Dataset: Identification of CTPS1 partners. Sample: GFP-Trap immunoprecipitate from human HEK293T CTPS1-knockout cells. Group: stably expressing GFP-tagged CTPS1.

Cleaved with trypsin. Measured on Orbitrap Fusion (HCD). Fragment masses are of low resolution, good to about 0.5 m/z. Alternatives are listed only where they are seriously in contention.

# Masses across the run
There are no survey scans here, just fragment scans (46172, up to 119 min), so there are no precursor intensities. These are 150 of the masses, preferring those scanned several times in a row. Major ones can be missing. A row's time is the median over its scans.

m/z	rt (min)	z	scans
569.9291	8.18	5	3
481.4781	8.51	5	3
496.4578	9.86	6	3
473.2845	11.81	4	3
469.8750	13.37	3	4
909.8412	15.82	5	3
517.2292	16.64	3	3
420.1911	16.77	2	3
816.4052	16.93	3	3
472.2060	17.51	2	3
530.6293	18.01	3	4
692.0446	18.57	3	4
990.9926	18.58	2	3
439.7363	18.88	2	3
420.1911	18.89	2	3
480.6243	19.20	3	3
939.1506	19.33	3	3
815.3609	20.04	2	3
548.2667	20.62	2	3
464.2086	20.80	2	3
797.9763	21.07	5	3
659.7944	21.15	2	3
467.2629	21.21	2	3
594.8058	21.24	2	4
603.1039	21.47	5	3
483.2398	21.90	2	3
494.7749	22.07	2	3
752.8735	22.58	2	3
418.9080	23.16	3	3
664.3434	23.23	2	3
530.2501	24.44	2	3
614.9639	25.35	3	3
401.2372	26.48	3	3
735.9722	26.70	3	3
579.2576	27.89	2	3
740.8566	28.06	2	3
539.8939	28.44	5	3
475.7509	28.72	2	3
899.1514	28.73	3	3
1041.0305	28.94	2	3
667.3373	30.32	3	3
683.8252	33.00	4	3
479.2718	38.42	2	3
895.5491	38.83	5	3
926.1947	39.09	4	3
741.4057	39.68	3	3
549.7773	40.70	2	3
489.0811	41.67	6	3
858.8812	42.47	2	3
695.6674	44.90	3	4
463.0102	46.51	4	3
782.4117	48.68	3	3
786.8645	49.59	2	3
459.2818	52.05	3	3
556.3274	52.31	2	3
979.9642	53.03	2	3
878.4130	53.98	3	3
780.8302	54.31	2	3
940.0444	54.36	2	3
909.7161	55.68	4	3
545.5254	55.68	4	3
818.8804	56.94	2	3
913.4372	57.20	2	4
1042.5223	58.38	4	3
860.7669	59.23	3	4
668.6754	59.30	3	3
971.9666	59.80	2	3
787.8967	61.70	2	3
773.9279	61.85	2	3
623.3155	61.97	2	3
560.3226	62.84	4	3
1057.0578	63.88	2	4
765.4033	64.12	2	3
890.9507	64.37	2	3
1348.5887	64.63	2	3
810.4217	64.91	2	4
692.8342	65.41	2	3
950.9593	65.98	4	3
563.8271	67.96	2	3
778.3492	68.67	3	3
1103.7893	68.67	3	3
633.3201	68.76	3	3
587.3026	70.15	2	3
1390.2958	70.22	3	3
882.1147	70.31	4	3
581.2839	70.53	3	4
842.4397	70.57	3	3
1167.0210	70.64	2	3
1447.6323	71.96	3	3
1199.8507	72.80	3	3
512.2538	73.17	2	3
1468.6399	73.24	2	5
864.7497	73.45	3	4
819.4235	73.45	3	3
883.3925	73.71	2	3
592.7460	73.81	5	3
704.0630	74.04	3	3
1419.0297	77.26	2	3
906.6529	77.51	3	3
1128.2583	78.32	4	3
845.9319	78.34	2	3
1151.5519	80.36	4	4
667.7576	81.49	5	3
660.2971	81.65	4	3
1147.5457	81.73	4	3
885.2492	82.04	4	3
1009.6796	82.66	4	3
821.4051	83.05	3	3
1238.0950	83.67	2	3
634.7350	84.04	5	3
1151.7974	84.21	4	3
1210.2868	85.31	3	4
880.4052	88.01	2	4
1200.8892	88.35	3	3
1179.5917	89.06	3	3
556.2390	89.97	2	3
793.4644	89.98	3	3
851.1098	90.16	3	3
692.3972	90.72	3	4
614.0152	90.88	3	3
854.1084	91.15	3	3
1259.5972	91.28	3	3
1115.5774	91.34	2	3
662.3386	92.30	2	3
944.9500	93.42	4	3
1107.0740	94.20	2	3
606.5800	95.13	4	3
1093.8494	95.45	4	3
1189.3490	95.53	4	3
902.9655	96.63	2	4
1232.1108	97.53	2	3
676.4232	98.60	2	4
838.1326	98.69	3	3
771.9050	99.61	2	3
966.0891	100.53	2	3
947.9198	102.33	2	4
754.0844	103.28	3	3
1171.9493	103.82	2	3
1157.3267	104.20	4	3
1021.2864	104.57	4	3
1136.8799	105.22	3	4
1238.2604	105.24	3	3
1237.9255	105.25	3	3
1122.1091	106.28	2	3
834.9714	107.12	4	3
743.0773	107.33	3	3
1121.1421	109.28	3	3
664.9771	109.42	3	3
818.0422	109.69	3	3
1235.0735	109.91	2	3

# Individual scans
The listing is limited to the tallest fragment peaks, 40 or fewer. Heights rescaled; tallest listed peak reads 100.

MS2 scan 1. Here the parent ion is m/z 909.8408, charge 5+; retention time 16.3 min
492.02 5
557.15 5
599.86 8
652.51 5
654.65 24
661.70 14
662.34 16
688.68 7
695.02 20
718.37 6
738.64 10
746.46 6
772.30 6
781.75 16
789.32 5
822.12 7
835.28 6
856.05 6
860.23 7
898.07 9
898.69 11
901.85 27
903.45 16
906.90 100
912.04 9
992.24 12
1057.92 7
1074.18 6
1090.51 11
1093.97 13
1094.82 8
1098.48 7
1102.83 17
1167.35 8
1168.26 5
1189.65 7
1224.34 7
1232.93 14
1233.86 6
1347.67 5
Call: RPYGRRPQYSNPPVQGEVMEGADNQGAGEQGRPVRQNMYR
Est. probability: 0.90
Protein: Y-box-binding protein 1 (YBX1, P67809)
Labelled peaks: 781.75 -> b(20)+++; 822.12 -> y(22)+++; 898.07 -> y(24)+++; 992.24 -> b(17)++; 1074.18 -> y(19)++; 1090.51 -> b(30)+++; 1093.97 -> y(20)-NH3++ or y(20)-H2O++; 1102.83 -> y(20)++; 1167.35 -> y(21)++; 1232.93 -> y(22)++; 1347.67 -> a(11)

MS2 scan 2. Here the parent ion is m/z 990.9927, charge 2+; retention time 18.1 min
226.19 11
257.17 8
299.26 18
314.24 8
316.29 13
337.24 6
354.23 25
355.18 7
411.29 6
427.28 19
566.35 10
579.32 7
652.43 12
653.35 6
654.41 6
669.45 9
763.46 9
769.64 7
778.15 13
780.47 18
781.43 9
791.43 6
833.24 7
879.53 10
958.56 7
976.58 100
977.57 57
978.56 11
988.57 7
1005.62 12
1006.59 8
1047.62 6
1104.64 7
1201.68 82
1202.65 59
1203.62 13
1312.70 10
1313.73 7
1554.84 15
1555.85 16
Call: IGQQPQQPGAPPQQDYTK
Est. probability: 0.99
Protein: Far upstream element-binding protein 2 (KHSRP, Q92945)
Labelled peaks: 299.26 -> b(3); 411.29 -> y(3); 427.28 -> b(4); 652.43 -> b(6); 653.35 -> b(6) 13C; 654.41 -> y(5); 763.46 -> b(7)-NH3; 778.15 -> y(14)++; 780.47 -> b(7); 781.43 -> b(7) 13C; 879.53 -> y(7); 958.56 -> y(8)-H2O; 976.58 -> y(8); 977.57 -> y(8) 13C; 988.57 -> b(10)-NH3; 1005.62 -> b(10); 1006.59 -> b(10) 13C; 1047.62 -> y(9); 1104.64 -> y(10); 1201.68 -> y(11); 1202.65 -> y(11) 13C; 1312.70 -> y(12)-NH3; 1313.73 -> y(12)-NH3 13C; 1554.84 -> y(14); 1555.85 -> y(14) 13C

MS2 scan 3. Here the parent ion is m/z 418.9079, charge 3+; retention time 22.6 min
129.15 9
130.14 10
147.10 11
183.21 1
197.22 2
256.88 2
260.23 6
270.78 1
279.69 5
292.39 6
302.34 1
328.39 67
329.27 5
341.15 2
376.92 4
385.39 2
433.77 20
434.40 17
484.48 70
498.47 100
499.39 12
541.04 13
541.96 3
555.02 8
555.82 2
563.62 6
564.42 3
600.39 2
Call: (-17.03)-QFQVLDAPLLK
Est. probability: 0.70
Runners-up: none of these (0.30)
Protein: Unconventional myosin-XVIIIb (MYO18B, Q8IUG5), if the peptide is right
Labelled peaks: 129.15 -> y(1)-H2O; 130.14 -> y(1)-NH3 or b(2)++; 147.10 -> y(1); 260.23 -> y(2); 328.39 -> y(6)++; 385.39 -> y(7)++; 498.47 -> b(9)++; 555.02 -> b(10)++

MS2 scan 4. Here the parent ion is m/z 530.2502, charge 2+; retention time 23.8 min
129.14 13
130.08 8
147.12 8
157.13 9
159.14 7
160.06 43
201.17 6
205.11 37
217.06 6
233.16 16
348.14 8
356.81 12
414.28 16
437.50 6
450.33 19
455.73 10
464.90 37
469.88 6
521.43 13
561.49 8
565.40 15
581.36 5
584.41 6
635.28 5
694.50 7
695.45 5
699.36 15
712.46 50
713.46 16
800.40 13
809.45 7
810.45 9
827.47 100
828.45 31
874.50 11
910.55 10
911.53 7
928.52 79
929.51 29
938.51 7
Call: MTDFDRFK
Est. probability: 0.99
Protein: Large ribosomal subunit protein eL14 (RPL14, P50914)
Labelled peaks: 129.14 -> y(1)-H2O; 147.12 -> y(1); 205.11 -> a(2); 233.16 -> b(2); 348.14 -> b(3); 356.81 -> y(5)++; 414.28 -> y(6)++; 450.33 -> y(3); 464.90 -> y(7)++; 521.43 -> prec-H2O++; 565.40 -> y(4); 694.50 -> y(5)-H2O; 712.46 -> y(5); 713.46 -> y(5) 13C; 809.45 -> y(6)-H2O; 810.45 -> y(6)-NH3; 827.47 -> y(6); 828.45 -> y(6) 13C; 910.55 -> y(7)-H2O; 928.52 -> y(7); 929.51 -> y(7) 13C

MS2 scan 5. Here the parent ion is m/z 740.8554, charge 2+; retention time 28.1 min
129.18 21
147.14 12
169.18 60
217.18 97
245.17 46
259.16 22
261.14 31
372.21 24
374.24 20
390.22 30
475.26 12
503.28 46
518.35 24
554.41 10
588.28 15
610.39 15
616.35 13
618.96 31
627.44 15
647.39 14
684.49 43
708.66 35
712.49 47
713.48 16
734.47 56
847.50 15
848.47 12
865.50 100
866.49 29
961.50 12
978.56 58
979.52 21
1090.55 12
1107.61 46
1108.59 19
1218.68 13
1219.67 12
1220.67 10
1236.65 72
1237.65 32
Call: LMEEIMSEKENK
Est. probability: 0.99
Protein: Probable ATP-dependent RNA helicase DDX5 (DDX5, P17844)
Labelled peaks: 129.18 -> y(1)-H2O; 147.14 -> y(1); 217.18 -> a(2); 245.17 -> b(2); 261.14 -> y(2); 372.21 -> y(3)-H2O; 374.24 -> b(3); 390.22 -> y(3); 475.26 -> a(4); 503.28 -> b(4); 518.35 -> y(4); 554.41 -> y(9)++; 588.28 -> a(5); 616.35 -> b(5); 618.96 -> y(10)++; 647.39 -> y(5); 684.49 -> y(11)++; 734.47 -> y(6); 847.50 -> y(7)-H2O; 865.50 -> y(7); 866.49 -> y(7) 13C; 961.50 -> y(8)-NH3; 978.56 -> y(8); 979.52 -> y(8) 13C; 1090.55 -> y(9)-NH3; 1107.61 -> y(9); 1108.59 -> y(9) 13C; 1218.68 -> y(10)-H2O; 1219.67 -> y(10)-H2O 13C; 1236.65 -> y(10); 1237.65 -> y(10) 13C

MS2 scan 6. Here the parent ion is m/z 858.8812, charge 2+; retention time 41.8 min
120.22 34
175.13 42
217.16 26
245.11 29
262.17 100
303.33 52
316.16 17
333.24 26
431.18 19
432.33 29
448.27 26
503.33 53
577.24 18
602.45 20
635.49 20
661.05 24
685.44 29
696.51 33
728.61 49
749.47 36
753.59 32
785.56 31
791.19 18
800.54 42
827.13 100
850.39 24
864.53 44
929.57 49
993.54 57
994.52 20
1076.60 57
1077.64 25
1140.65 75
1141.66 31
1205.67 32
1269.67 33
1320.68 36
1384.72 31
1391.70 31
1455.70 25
Call: FNADEFEDM(+15.99)VAEKR
Est. probability: 0.99
Protein: Large ribosomal subunit protein uL16 (RPL10, P27635)
Labelled peaks: 175.13 -> y(1); 245.11 -> b(2)-NH3; 262.17 -> b(2); 303.33 -> y(2); 316.16 -> b(3)-NH3; 333.24 -> b(3); 431.18 -> b(4)-NH3; 432.33 -> y(3); 448.27 -> b(4); 503.33 -> y(4); 577.24 -> b(5); 602.45 -> y(5); 635.49 -> y(10)++; 728.61 -> y(12)++; 749.47 -> y(6); 785.56 -> y(13)++; 864.53 -> y(7); 993.54 -> y(8); 994.52 -> y(8) 13C; 1140.65 -> y(9); 1141.66 -> y(9) 13C; 1269.67 -> y(10); 1384.72 -> y(11); 1455.70 -> y(12)

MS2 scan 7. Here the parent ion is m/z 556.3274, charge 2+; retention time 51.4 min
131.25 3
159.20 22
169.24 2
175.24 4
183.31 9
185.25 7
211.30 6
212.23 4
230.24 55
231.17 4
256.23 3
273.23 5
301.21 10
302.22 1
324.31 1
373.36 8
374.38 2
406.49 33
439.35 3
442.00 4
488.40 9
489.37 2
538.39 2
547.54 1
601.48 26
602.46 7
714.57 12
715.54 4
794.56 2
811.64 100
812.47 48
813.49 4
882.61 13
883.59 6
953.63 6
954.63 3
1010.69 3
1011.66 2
Call: TGAAPIIDVVR
Est. probability: 0.99
Protein: Large ribosomal subunit protein uL15 (RPL27A, P46776)
Labelled peaks: 131.25 -> a(2); 159.20 -> b(2); 175.24 -> y(1); 230.24 -> b(3); 256.23 -> y(2)-H2O; 273.23 -> a(4); 301.21 -> b(4); 373.36 -> y(3); 374.38 -> y(3) 13C; 406.49 -> y(7)++; 442.00 -> y(8)++; 488.40 -> y(4); 489.37 -> y(4) 13C; 601.48 -> y(5); 602.46 -> y(5) 13C; 714.57 -> y(6); 715.54 -> y(6) 13C; 794.56 -> y(7)-NH3; 811.64 -> y(7); 812.47 -> y(7) 13C; 882.61 -> y(8); 883.59 -> y(8) 13C; 953.63 -> y(9); 954.63 -> y(9) 13C; 1010.69 -> y(10); 1011.66 -> y(10) 13C

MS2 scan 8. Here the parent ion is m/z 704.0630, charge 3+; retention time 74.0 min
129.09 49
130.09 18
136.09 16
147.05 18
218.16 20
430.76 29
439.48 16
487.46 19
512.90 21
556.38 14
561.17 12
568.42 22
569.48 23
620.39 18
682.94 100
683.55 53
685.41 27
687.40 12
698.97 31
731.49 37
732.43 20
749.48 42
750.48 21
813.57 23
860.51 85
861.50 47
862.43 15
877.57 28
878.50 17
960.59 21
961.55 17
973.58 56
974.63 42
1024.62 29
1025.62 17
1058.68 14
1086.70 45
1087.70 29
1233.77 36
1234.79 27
Call: NRIAIYELLFKEGVM(+15.99)VAK
Est. probability: 0.99
Protein: Small ribosomal subunit protein eS10 (RPS10, P46783)
Labelled peaks: 129.09 -> y(1)-H2O; 136.09 -> Y immonium; 147.05 -> y(1); 218.16 -> y(2); 430.76 -> b(7)++; 439.48 -> y(8)++; 487.46 -> b(8)++; 512.90 -> y(9)++; 568.42 -> b(5); 569.48 -> y(10)++; 620.39 -> y(6); 731.49 -> b(6); 749.48 -> y(7); 750.48 -> y(7) 13C; 860.51 -> b(7); 861.50 -> b(7) 13C; 877.57 -> y(8); 878.50 -> y(8) 13C; 973.58 -> b(8); 974.63 -> b(8) 13C; 1024.62 -> y(9); 1025.62 -> y(9) 13C; 1086.70 -> b(9); 1087.70 -> b(9) 13C; 1233.77 -> b(10); 1234.79 -> b(10) 13C

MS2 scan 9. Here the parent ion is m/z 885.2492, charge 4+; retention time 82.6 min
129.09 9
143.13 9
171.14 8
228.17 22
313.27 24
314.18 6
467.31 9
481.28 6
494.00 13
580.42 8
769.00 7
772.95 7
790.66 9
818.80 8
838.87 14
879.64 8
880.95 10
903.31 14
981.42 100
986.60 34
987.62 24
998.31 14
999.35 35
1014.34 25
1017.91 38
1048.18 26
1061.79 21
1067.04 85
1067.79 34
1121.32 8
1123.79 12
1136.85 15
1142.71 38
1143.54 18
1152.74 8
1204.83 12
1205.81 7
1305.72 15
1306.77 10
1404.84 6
Call: IGGIGTVPVGRVETGVLKPGM(+15.99)VVTFAPVNVTTEVK
Est. probability: 0.90
Protein: Elongation factor 1-alpha 1 (EEF1A1, P68104) (or a close relative)
Labelled peaks: 129.09 -> y(1)-H2O; 143.13 -> a(2); 171.14 -> b(2); 228.17 -> b(3); 313.27 -> a(4); 481.28 -> b(6)-H2O; 494.00 -> y(9)++; 580.42 -> b(7)-H2O; 772.95 -> b(24)-H2O+++; 790.66 -> y(7); 880.95 -> prec-H2O++++; 903.31 -> y(17)++; 986.60 -> y(9); 987.62 -> y(9) 13C; 1017.91 -> b(21)++; 1067.04 -> y(31)+++; 1067.79 -> b(22)++; 1142.71 -> y(34)+++; 1204.83 -> y(11); 1205.81 -> y(11) 13C; 1305.72 -> y(12); 1306.77 -> y(12) 13C; 1404.84 -> y(13)

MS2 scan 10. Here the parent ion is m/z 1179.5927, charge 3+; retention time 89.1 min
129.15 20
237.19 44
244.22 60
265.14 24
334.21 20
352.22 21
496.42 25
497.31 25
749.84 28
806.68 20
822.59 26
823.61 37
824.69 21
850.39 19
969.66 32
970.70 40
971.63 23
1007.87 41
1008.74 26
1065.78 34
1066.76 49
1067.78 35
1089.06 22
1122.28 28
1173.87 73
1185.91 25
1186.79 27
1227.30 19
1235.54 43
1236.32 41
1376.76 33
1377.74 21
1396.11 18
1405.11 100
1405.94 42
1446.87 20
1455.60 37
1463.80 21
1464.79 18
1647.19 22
Call: TYSYLTPDLWKETVFTKSPYQEFTDHLVK
Est. probability: 0.90
Protein: Small ribosomal subunit protein uS5 (RPS2, P15880)
Labelled peaks: 129.15 -> y(1)-H2O; 237.19 -> a(2); 265.14 -> b(2); 334.21 -> b(3)-H2O; 352.22 -> b(3); 496.42 -> y(4); 497.31 -> b(4)-H2O; 749.84 -> b(12)++; 822.59 -> y(20)-H2O+++; 1173.87 -> prec-H2O+++; 1376.76 -> y(11); 1377.74 -> y(11) 13C; 1396.11 -> y(23)-H2O++ or y(23)-NH3++; 1405.11 -> y(23)++; 1455.60 -> y(24)++; 1463.80 -> y(12); 1464.79 -> y(12) 13C

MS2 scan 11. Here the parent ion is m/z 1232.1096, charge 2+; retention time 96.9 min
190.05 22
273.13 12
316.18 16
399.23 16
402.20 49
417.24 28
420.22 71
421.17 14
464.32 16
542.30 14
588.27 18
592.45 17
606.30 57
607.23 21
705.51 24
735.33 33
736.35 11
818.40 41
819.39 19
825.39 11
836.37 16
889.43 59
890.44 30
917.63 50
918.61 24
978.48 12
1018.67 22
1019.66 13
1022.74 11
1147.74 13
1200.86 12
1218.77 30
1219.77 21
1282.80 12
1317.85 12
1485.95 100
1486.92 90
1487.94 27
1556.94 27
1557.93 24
Call: (+42.01)-M(+15.99)TEWETAAPAVAETPDIKLFGK
Est. probability: 0.99
Protein: Small ribosomal subunit protein uS7 (RPS5, P46782)
Labelled peaks: 190.05 -> b(1); 273.13 -> b(2)-H2O; 402.20 -> b(3)-H2O; 420.22 -> b(3); 421.17 -> b(3) 13C; 464.32 -> y(4); 588.27 -> b(4)-H2O; 592.45 -> y(5); 606.30 -> b(4); 607.23 -> b(4) 13C; 705.51 -> y(6); 735.33 -> b(5); 736.35 -> b(5) 13C; 818.40 -> b(6)-H2O; 819.39 -> b(6)-H2O 13C; 836.37 -> b(6); 889.43 -> b(7)-H2O; 890.44 -> b(7)-H2O 13C; 917.63 -> y(8); 918.61 -> y(8) 13C; 978.48 -> b(8); 1018.67 -> y(9); 1019.66 -> y(9) 13C; 1022.74 -> y(19)++; 1147.74 -> y(10); 1218.77 -> y(11); 1219.77 -> y(11) 13C; 1317.85 -> y(12); 1485.95 -> y(14); 1486.92 -> y(14) 13C; 1556.94 -> y(15); 1557.93 -> y(15) 13C

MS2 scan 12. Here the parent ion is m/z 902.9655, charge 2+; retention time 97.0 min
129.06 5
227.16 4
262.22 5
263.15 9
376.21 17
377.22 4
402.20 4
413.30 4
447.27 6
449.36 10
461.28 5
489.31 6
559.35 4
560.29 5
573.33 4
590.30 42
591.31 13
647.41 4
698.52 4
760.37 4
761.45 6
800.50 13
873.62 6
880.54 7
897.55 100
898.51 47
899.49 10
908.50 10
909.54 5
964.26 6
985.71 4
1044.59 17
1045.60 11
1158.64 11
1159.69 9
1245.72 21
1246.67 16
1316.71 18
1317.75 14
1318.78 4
Call: FDLLASNFPPLPGSSSR
Est. probability: 0.99
Protein: La-related protein 4 (LARP4, Q71RC2)
Labelled peaks: 262.22 -> y(2); 263.15 -> b(2); 376.21 -> b(3); 377.22 -> b(3) 13C; 449.36 -> y(9)++; 461.28 -> a(4); 489.31 -> b(4); 560.29 -> b(5); 573.33 -> y(6)-NH3; 590.30 -> y(6); 591.31 -> y(6) 13C; 647.41 -> b(6); 761.45 -> b(7); 800.50 -> y(8); 897.55 -> y(9); 898.51 -> y(9) 13C; 908.50 -> b(8); 909.54 -> b(8) 13C; 1044.59 -> y(10); 1045.60 -> y(10) 13C; 1158.64 -> y(11); 1159.69 -> y(11) 13C; 1245.72 -> y(12); 1246.67 -> y(12) 13C; 1316.71 -> y(13); 1317.75 -> y(13) 13C

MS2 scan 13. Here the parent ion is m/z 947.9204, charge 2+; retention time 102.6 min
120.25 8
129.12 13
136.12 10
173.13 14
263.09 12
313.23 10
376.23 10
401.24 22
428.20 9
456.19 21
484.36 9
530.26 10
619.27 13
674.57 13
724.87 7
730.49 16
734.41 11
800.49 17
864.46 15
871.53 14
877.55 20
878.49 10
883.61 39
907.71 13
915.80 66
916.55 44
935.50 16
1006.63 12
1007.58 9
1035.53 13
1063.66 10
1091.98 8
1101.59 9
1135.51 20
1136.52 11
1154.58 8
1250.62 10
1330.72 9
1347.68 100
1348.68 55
Call: ATLDM(+15.99)PDEEFRFNFF
Est. probability: 0.99
Protein: UPF0488 protein C8orf33 (C8orf33, Q9H7E9)
Labelled peaks: 120.25 -> F immonium; 173.13 -> b(2); 313.23 -> y(2); 401.24 -> b(4); 530.26 -> b(5)-H2O; 674.57 -> y(10)++; 730.49 -> y(5); 877.55 -> y(6); 878.49 -> y(6) 13C; 1006.63 -> y(7); 1007.58 -> y(7) 13C; 1135.51 -> y(8); 1136.52 -> y(8) 13C; 1250.62 -> y(9); 1330.72 -> y(10)-NH3; 1347.68 -> y(10); 1348.68 -> y(10) 13C

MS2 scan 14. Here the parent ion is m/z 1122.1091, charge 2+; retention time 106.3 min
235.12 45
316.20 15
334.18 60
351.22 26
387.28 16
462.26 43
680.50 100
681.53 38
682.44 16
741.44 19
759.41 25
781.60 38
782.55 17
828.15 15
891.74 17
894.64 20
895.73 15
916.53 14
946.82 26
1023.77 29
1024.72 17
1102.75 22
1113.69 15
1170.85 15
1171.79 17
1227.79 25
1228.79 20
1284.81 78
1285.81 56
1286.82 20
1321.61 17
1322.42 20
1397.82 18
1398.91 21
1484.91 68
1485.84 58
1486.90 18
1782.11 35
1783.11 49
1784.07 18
Call: M(+15.99)SVQPTVSLGGFEITPPVVLR
Est. probability: 0.99
Protein: Nucleophosmin (NPM1, P06748)
Labelled peaks: 235.12 -> b(2); 316.20 -> b(3)-H2O; 334.18 -> b(3); 387.28 -> y(3); 462.26 -> b(4); 680.50 -> y(6); 681.53 -> y(6) 13C; 741.44 -> b(7)-H2O; 759.41 -> b(7); 781.60 -> y(7); 782.55 -> y(7) 13C; 891.74 -> y(17)++; 894.64 -> y(8); 946.82 -> y(18)-H2O++; 1023.77 -> y(9); 1024.72 -> y(9) 13C; 1170.85 -> y(10); 1227.79 -> y(11); 1228.79 -> y(11) 13C; 1284.81 -> y(12); 1285.81 -> y(12) 13C; 1397.82 -> y(13); 1484.91 -> y(14); 1485.84 -> y(14) 13C; 1782.11 -> y(17)

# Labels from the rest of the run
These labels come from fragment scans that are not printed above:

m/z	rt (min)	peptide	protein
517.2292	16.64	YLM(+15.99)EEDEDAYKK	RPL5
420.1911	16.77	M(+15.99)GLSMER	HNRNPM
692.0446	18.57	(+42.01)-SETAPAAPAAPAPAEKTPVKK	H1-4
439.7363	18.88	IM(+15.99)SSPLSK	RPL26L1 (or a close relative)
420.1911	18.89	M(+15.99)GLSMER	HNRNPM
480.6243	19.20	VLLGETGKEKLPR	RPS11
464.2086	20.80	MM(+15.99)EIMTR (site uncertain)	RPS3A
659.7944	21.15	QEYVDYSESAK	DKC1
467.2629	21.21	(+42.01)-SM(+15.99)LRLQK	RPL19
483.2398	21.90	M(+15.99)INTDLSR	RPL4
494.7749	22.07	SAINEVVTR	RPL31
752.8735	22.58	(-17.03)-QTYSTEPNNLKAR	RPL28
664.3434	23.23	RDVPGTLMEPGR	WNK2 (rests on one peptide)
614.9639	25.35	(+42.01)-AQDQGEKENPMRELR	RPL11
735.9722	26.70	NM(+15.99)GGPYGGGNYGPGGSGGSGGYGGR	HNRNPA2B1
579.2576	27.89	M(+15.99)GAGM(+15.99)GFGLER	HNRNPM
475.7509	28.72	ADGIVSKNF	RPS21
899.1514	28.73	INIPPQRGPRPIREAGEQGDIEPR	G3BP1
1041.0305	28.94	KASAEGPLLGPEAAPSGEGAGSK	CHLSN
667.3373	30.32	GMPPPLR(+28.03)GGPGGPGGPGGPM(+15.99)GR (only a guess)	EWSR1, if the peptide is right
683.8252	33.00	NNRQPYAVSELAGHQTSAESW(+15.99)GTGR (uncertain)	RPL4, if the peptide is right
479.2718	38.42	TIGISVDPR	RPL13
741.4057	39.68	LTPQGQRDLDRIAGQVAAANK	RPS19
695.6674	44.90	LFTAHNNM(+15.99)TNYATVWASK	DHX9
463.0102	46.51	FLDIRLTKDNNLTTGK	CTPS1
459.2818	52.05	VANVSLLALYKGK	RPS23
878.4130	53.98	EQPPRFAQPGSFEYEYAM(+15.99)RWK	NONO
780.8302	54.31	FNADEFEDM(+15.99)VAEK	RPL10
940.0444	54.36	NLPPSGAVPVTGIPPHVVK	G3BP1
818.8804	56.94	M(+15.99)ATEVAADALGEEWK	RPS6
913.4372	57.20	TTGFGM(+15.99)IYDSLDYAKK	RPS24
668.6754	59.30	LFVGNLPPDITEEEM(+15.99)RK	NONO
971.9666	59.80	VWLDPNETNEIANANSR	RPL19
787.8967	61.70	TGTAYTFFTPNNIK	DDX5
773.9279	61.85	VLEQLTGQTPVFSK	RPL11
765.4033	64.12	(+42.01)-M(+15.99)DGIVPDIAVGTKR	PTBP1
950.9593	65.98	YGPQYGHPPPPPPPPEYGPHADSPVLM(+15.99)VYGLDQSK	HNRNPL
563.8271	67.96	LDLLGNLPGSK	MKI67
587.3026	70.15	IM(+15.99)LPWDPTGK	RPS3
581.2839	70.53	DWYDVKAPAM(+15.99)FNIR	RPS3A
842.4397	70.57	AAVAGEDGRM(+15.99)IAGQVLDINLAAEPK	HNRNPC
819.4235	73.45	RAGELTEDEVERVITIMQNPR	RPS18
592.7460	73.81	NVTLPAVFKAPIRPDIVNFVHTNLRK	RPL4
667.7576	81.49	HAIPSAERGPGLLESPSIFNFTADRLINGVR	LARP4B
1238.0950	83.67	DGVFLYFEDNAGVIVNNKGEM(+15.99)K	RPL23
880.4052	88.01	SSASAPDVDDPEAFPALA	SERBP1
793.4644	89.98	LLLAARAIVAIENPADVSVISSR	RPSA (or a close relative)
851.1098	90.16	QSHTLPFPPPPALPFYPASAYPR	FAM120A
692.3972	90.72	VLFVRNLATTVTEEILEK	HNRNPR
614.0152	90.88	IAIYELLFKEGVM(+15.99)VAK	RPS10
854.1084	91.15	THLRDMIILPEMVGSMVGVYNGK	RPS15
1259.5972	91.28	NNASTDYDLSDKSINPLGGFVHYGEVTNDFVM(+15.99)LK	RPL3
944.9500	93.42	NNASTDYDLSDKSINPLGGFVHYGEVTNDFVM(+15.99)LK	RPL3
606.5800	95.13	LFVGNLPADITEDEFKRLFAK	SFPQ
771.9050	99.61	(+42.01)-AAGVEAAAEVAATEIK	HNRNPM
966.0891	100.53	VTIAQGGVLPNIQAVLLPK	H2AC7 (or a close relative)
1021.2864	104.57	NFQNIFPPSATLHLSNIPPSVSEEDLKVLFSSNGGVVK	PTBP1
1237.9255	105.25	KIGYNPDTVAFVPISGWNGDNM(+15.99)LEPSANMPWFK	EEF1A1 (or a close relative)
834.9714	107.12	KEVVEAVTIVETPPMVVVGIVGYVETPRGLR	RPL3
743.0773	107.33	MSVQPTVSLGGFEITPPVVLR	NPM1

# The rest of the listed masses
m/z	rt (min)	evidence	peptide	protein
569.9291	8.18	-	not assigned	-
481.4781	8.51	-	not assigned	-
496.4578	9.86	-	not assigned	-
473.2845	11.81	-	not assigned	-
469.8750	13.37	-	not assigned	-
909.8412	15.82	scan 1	RPYGRRPQYSNPPVQGEVMEGADNQGAGEQGRPVRQNMYR	YBX1
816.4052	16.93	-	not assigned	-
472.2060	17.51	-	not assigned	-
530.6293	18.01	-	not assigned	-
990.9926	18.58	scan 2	IGQQPQQPGAPPQQDYTK	KHSRP
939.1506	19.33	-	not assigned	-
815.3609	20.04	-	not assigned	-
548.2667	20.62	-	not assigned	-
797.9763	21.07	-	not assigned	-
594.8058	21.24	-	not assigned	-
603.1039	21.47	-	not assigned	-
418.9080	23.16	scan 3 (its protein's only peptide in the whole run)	(-17.03)-QFQVLDAPLLK (uncertain)	MYO18B, if the peptide is right (rests on one peptide)
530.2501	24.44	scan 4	MTDFDRFK	RPL14
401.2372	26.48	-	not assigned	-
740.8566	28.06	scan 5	LMEEIMSEKENK	DDX5
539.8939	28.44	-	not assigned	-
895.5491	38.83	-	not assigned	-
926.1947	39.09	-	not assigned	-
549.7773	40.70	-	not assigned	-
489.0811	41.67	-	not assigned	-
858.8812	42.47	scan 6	FNADEFEDM(+15.99)VAEKR	RPL10
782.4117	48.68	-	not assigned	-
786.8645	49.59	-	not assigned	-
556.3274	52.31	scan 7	TGAAPIIDVVR	RPL27A
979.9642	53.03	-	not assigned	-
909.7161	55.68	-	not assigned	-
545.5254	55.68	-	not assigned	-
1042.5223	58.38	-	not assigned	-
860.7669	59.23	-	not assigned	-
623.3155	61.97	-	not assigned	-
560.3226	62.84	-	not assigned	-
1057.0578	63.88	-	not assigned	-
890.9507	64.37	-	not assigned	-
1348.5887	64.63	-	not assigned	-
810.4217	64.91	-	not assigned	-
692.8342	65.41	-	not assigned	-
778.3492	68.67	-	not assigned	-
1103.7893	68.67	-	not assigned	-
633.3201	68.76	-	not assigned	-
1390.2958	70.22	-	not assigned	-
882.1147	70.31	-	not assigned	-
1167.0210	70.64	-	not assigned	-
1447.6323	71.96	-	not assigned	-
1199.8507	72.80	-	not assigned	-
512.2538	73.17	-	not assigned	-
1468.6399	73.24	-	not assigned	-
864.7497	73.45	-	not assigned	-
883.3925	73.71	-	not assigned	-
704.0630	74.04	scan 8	NRIAIYELLFKEGVM(+15.99)VAK	RPS10
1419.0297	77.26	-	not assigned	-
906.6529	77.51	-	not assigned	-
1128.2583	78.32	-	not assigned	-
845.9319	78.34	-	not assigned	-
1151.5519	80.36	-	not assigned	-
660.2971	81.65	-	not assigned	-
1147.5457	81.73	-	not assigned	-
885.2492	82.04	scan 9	IGGIGTVPVGRVETGVLKPGM(+15.99)VVTFAPVNVTTEVK	EEF1A1 (or a close relative)
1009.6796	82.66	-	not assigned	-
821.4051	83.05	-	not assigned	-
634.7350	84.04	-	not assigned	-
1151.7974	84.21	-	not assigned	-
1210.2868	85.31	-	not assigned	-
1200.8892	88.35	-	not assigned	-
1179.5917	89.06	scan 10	TYSYLTPDLWKETVFTKSPYQEFTDHLVK	RPS2
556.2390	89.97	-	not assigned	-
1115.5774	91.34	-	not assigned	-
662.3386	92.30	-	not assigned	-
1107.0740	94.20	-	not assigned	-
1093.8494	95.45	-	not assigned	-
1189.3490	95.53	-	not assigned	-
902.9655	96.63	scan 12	FDLLASNFPPLPGSSSR	LARP4
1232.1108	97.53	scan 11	(+42.01)-M(+15.99)TEWETAAPAVAETPDIKLFGK	RPS5
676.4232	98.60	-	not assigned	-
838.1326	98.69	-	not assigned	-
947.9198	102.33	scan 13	ATLDM(+15.99)PDEEFRFNFF	C8orf33
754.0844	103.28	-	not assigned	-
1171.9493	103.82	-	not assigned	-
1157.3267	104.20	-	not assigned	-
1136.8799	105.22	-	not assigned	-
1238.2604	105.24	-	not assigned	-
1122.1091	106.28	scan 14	M(+15.99)SVQPTVSLGGFEITPPVVLR	NPM1
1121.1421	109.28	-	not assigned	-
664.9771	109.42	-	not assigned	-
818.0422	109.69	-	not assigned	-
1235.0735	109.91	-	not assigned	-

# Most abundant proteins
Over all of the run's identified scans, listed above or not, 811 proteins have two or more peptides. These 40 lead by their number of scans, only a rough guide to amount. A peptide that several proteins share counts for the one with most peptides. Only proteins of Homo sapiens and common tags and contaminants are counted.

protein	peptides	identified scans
Proliferation marker protein Ki-67 (MKI67, P46013)	153	338
CTP synthase 1 (CTPS1, P17812)	54	324
Heterogeneous nuclear ribonucleoprotein M (HNRNPM, P52272)	51	265
Nucleophosmin (NPM1, P06748)	27	239
Non-POU domain-containing octamer-binding protein (NONO, Q15233)	38	204
Splicing factor, proline- and glutamine-rich (SFPQ, P23246)	44	155
DNA topoisomerase 2-alpha (TOP2A, P11388)	65	154
Poly [ADP-ribose] polymerase 1 (PARP1, P09874)	53	151
Large ribosomal subunit protein uL3 (RPL3, P39023)	23	100
Large ribosomal subunit protein uL14 (RPL23, P62829)	9	95
Nucleolin (NCL, P19338)	40	92
Small ribosomal subunit protein eS24 (RPS24, P62847)	12	83
Heterogeneous nuclear ribonucleoproteins A2/B1 (HNRNPA2B1, P22626)	23	82
Small ribosomal subunit protein eS1 (RPS3A, P61247)	19	80
Large ribosomal subunit protein uL23 (RPL23A, P62750)	18	80
Large ribosomal subunit protein uL18 (RPL5, P46777)	15	80
Probable ATP-dependent RNA helicase DDX5 (DDX5, P17844)	37	79
Heat shock cognate 71 kDa protein (HSPA8, P11142)	33	79
Polyadenylate-binding protein 1 (PABPC1, P11940)	29	78
Small ribosomal subunit protein uS3 (RPS3, P23396)	24	78
Large ribosomal subunit protein uL1 (RPL10A, P62906)	21	75
Large ribosomal subunit protein uL4 (RPL4, P36578)	25	74
Ras GTPase-activating protein-binding protein 1 (G3BP1, Q13283)	21	74
Small ribosomal subunit protein eS7 (RPS7, P62081)	16	74
Large ribosomal subunit protein eL13 (RPL13, P26373)	27	68
DNA topoisomerase 2-beta (TOP2B, Q02880)	41	66
DNA topoisomerase 1 (TOP1, P11387)	27	65
Small ribosomal subunit protein eS17 (RPS17, P08708)	8	65
Large ribosomal subunit protein eL21 (RPL21, P46778)	13	64
Small ribosomal subunit protein uS19 (RPS15, P62841)	4	64
Small ribosomal subunit protein eS19 (RPS19, P39019)	19	60
FMR1-interacting protein NUFIP2 (NUFIP2, Q7Z417)	27	59
Small ribosomal subunit protein uS9 (RPS16, P62249)	24	59
Small ribosomal subunit protein eS6 (RPS6, P62753)	19	59
Large ribosomal subunit protein uL6 (RPL9, P32969)	18	58
Polypyrimidine tract-binding protein 1 (PTBP1, P26599)	15	58
Small ribosomal subunit protein eS21 (RPS21, P63220)	10	58
Protein RRP5 homolog (PDCD11, Q14690)	39	56
Nucleolar RNA helicase 2 (DDX21, Q9NR30)	31	56
Small ribosomal subunit protein uS5 (RPS2, P15880)	18	56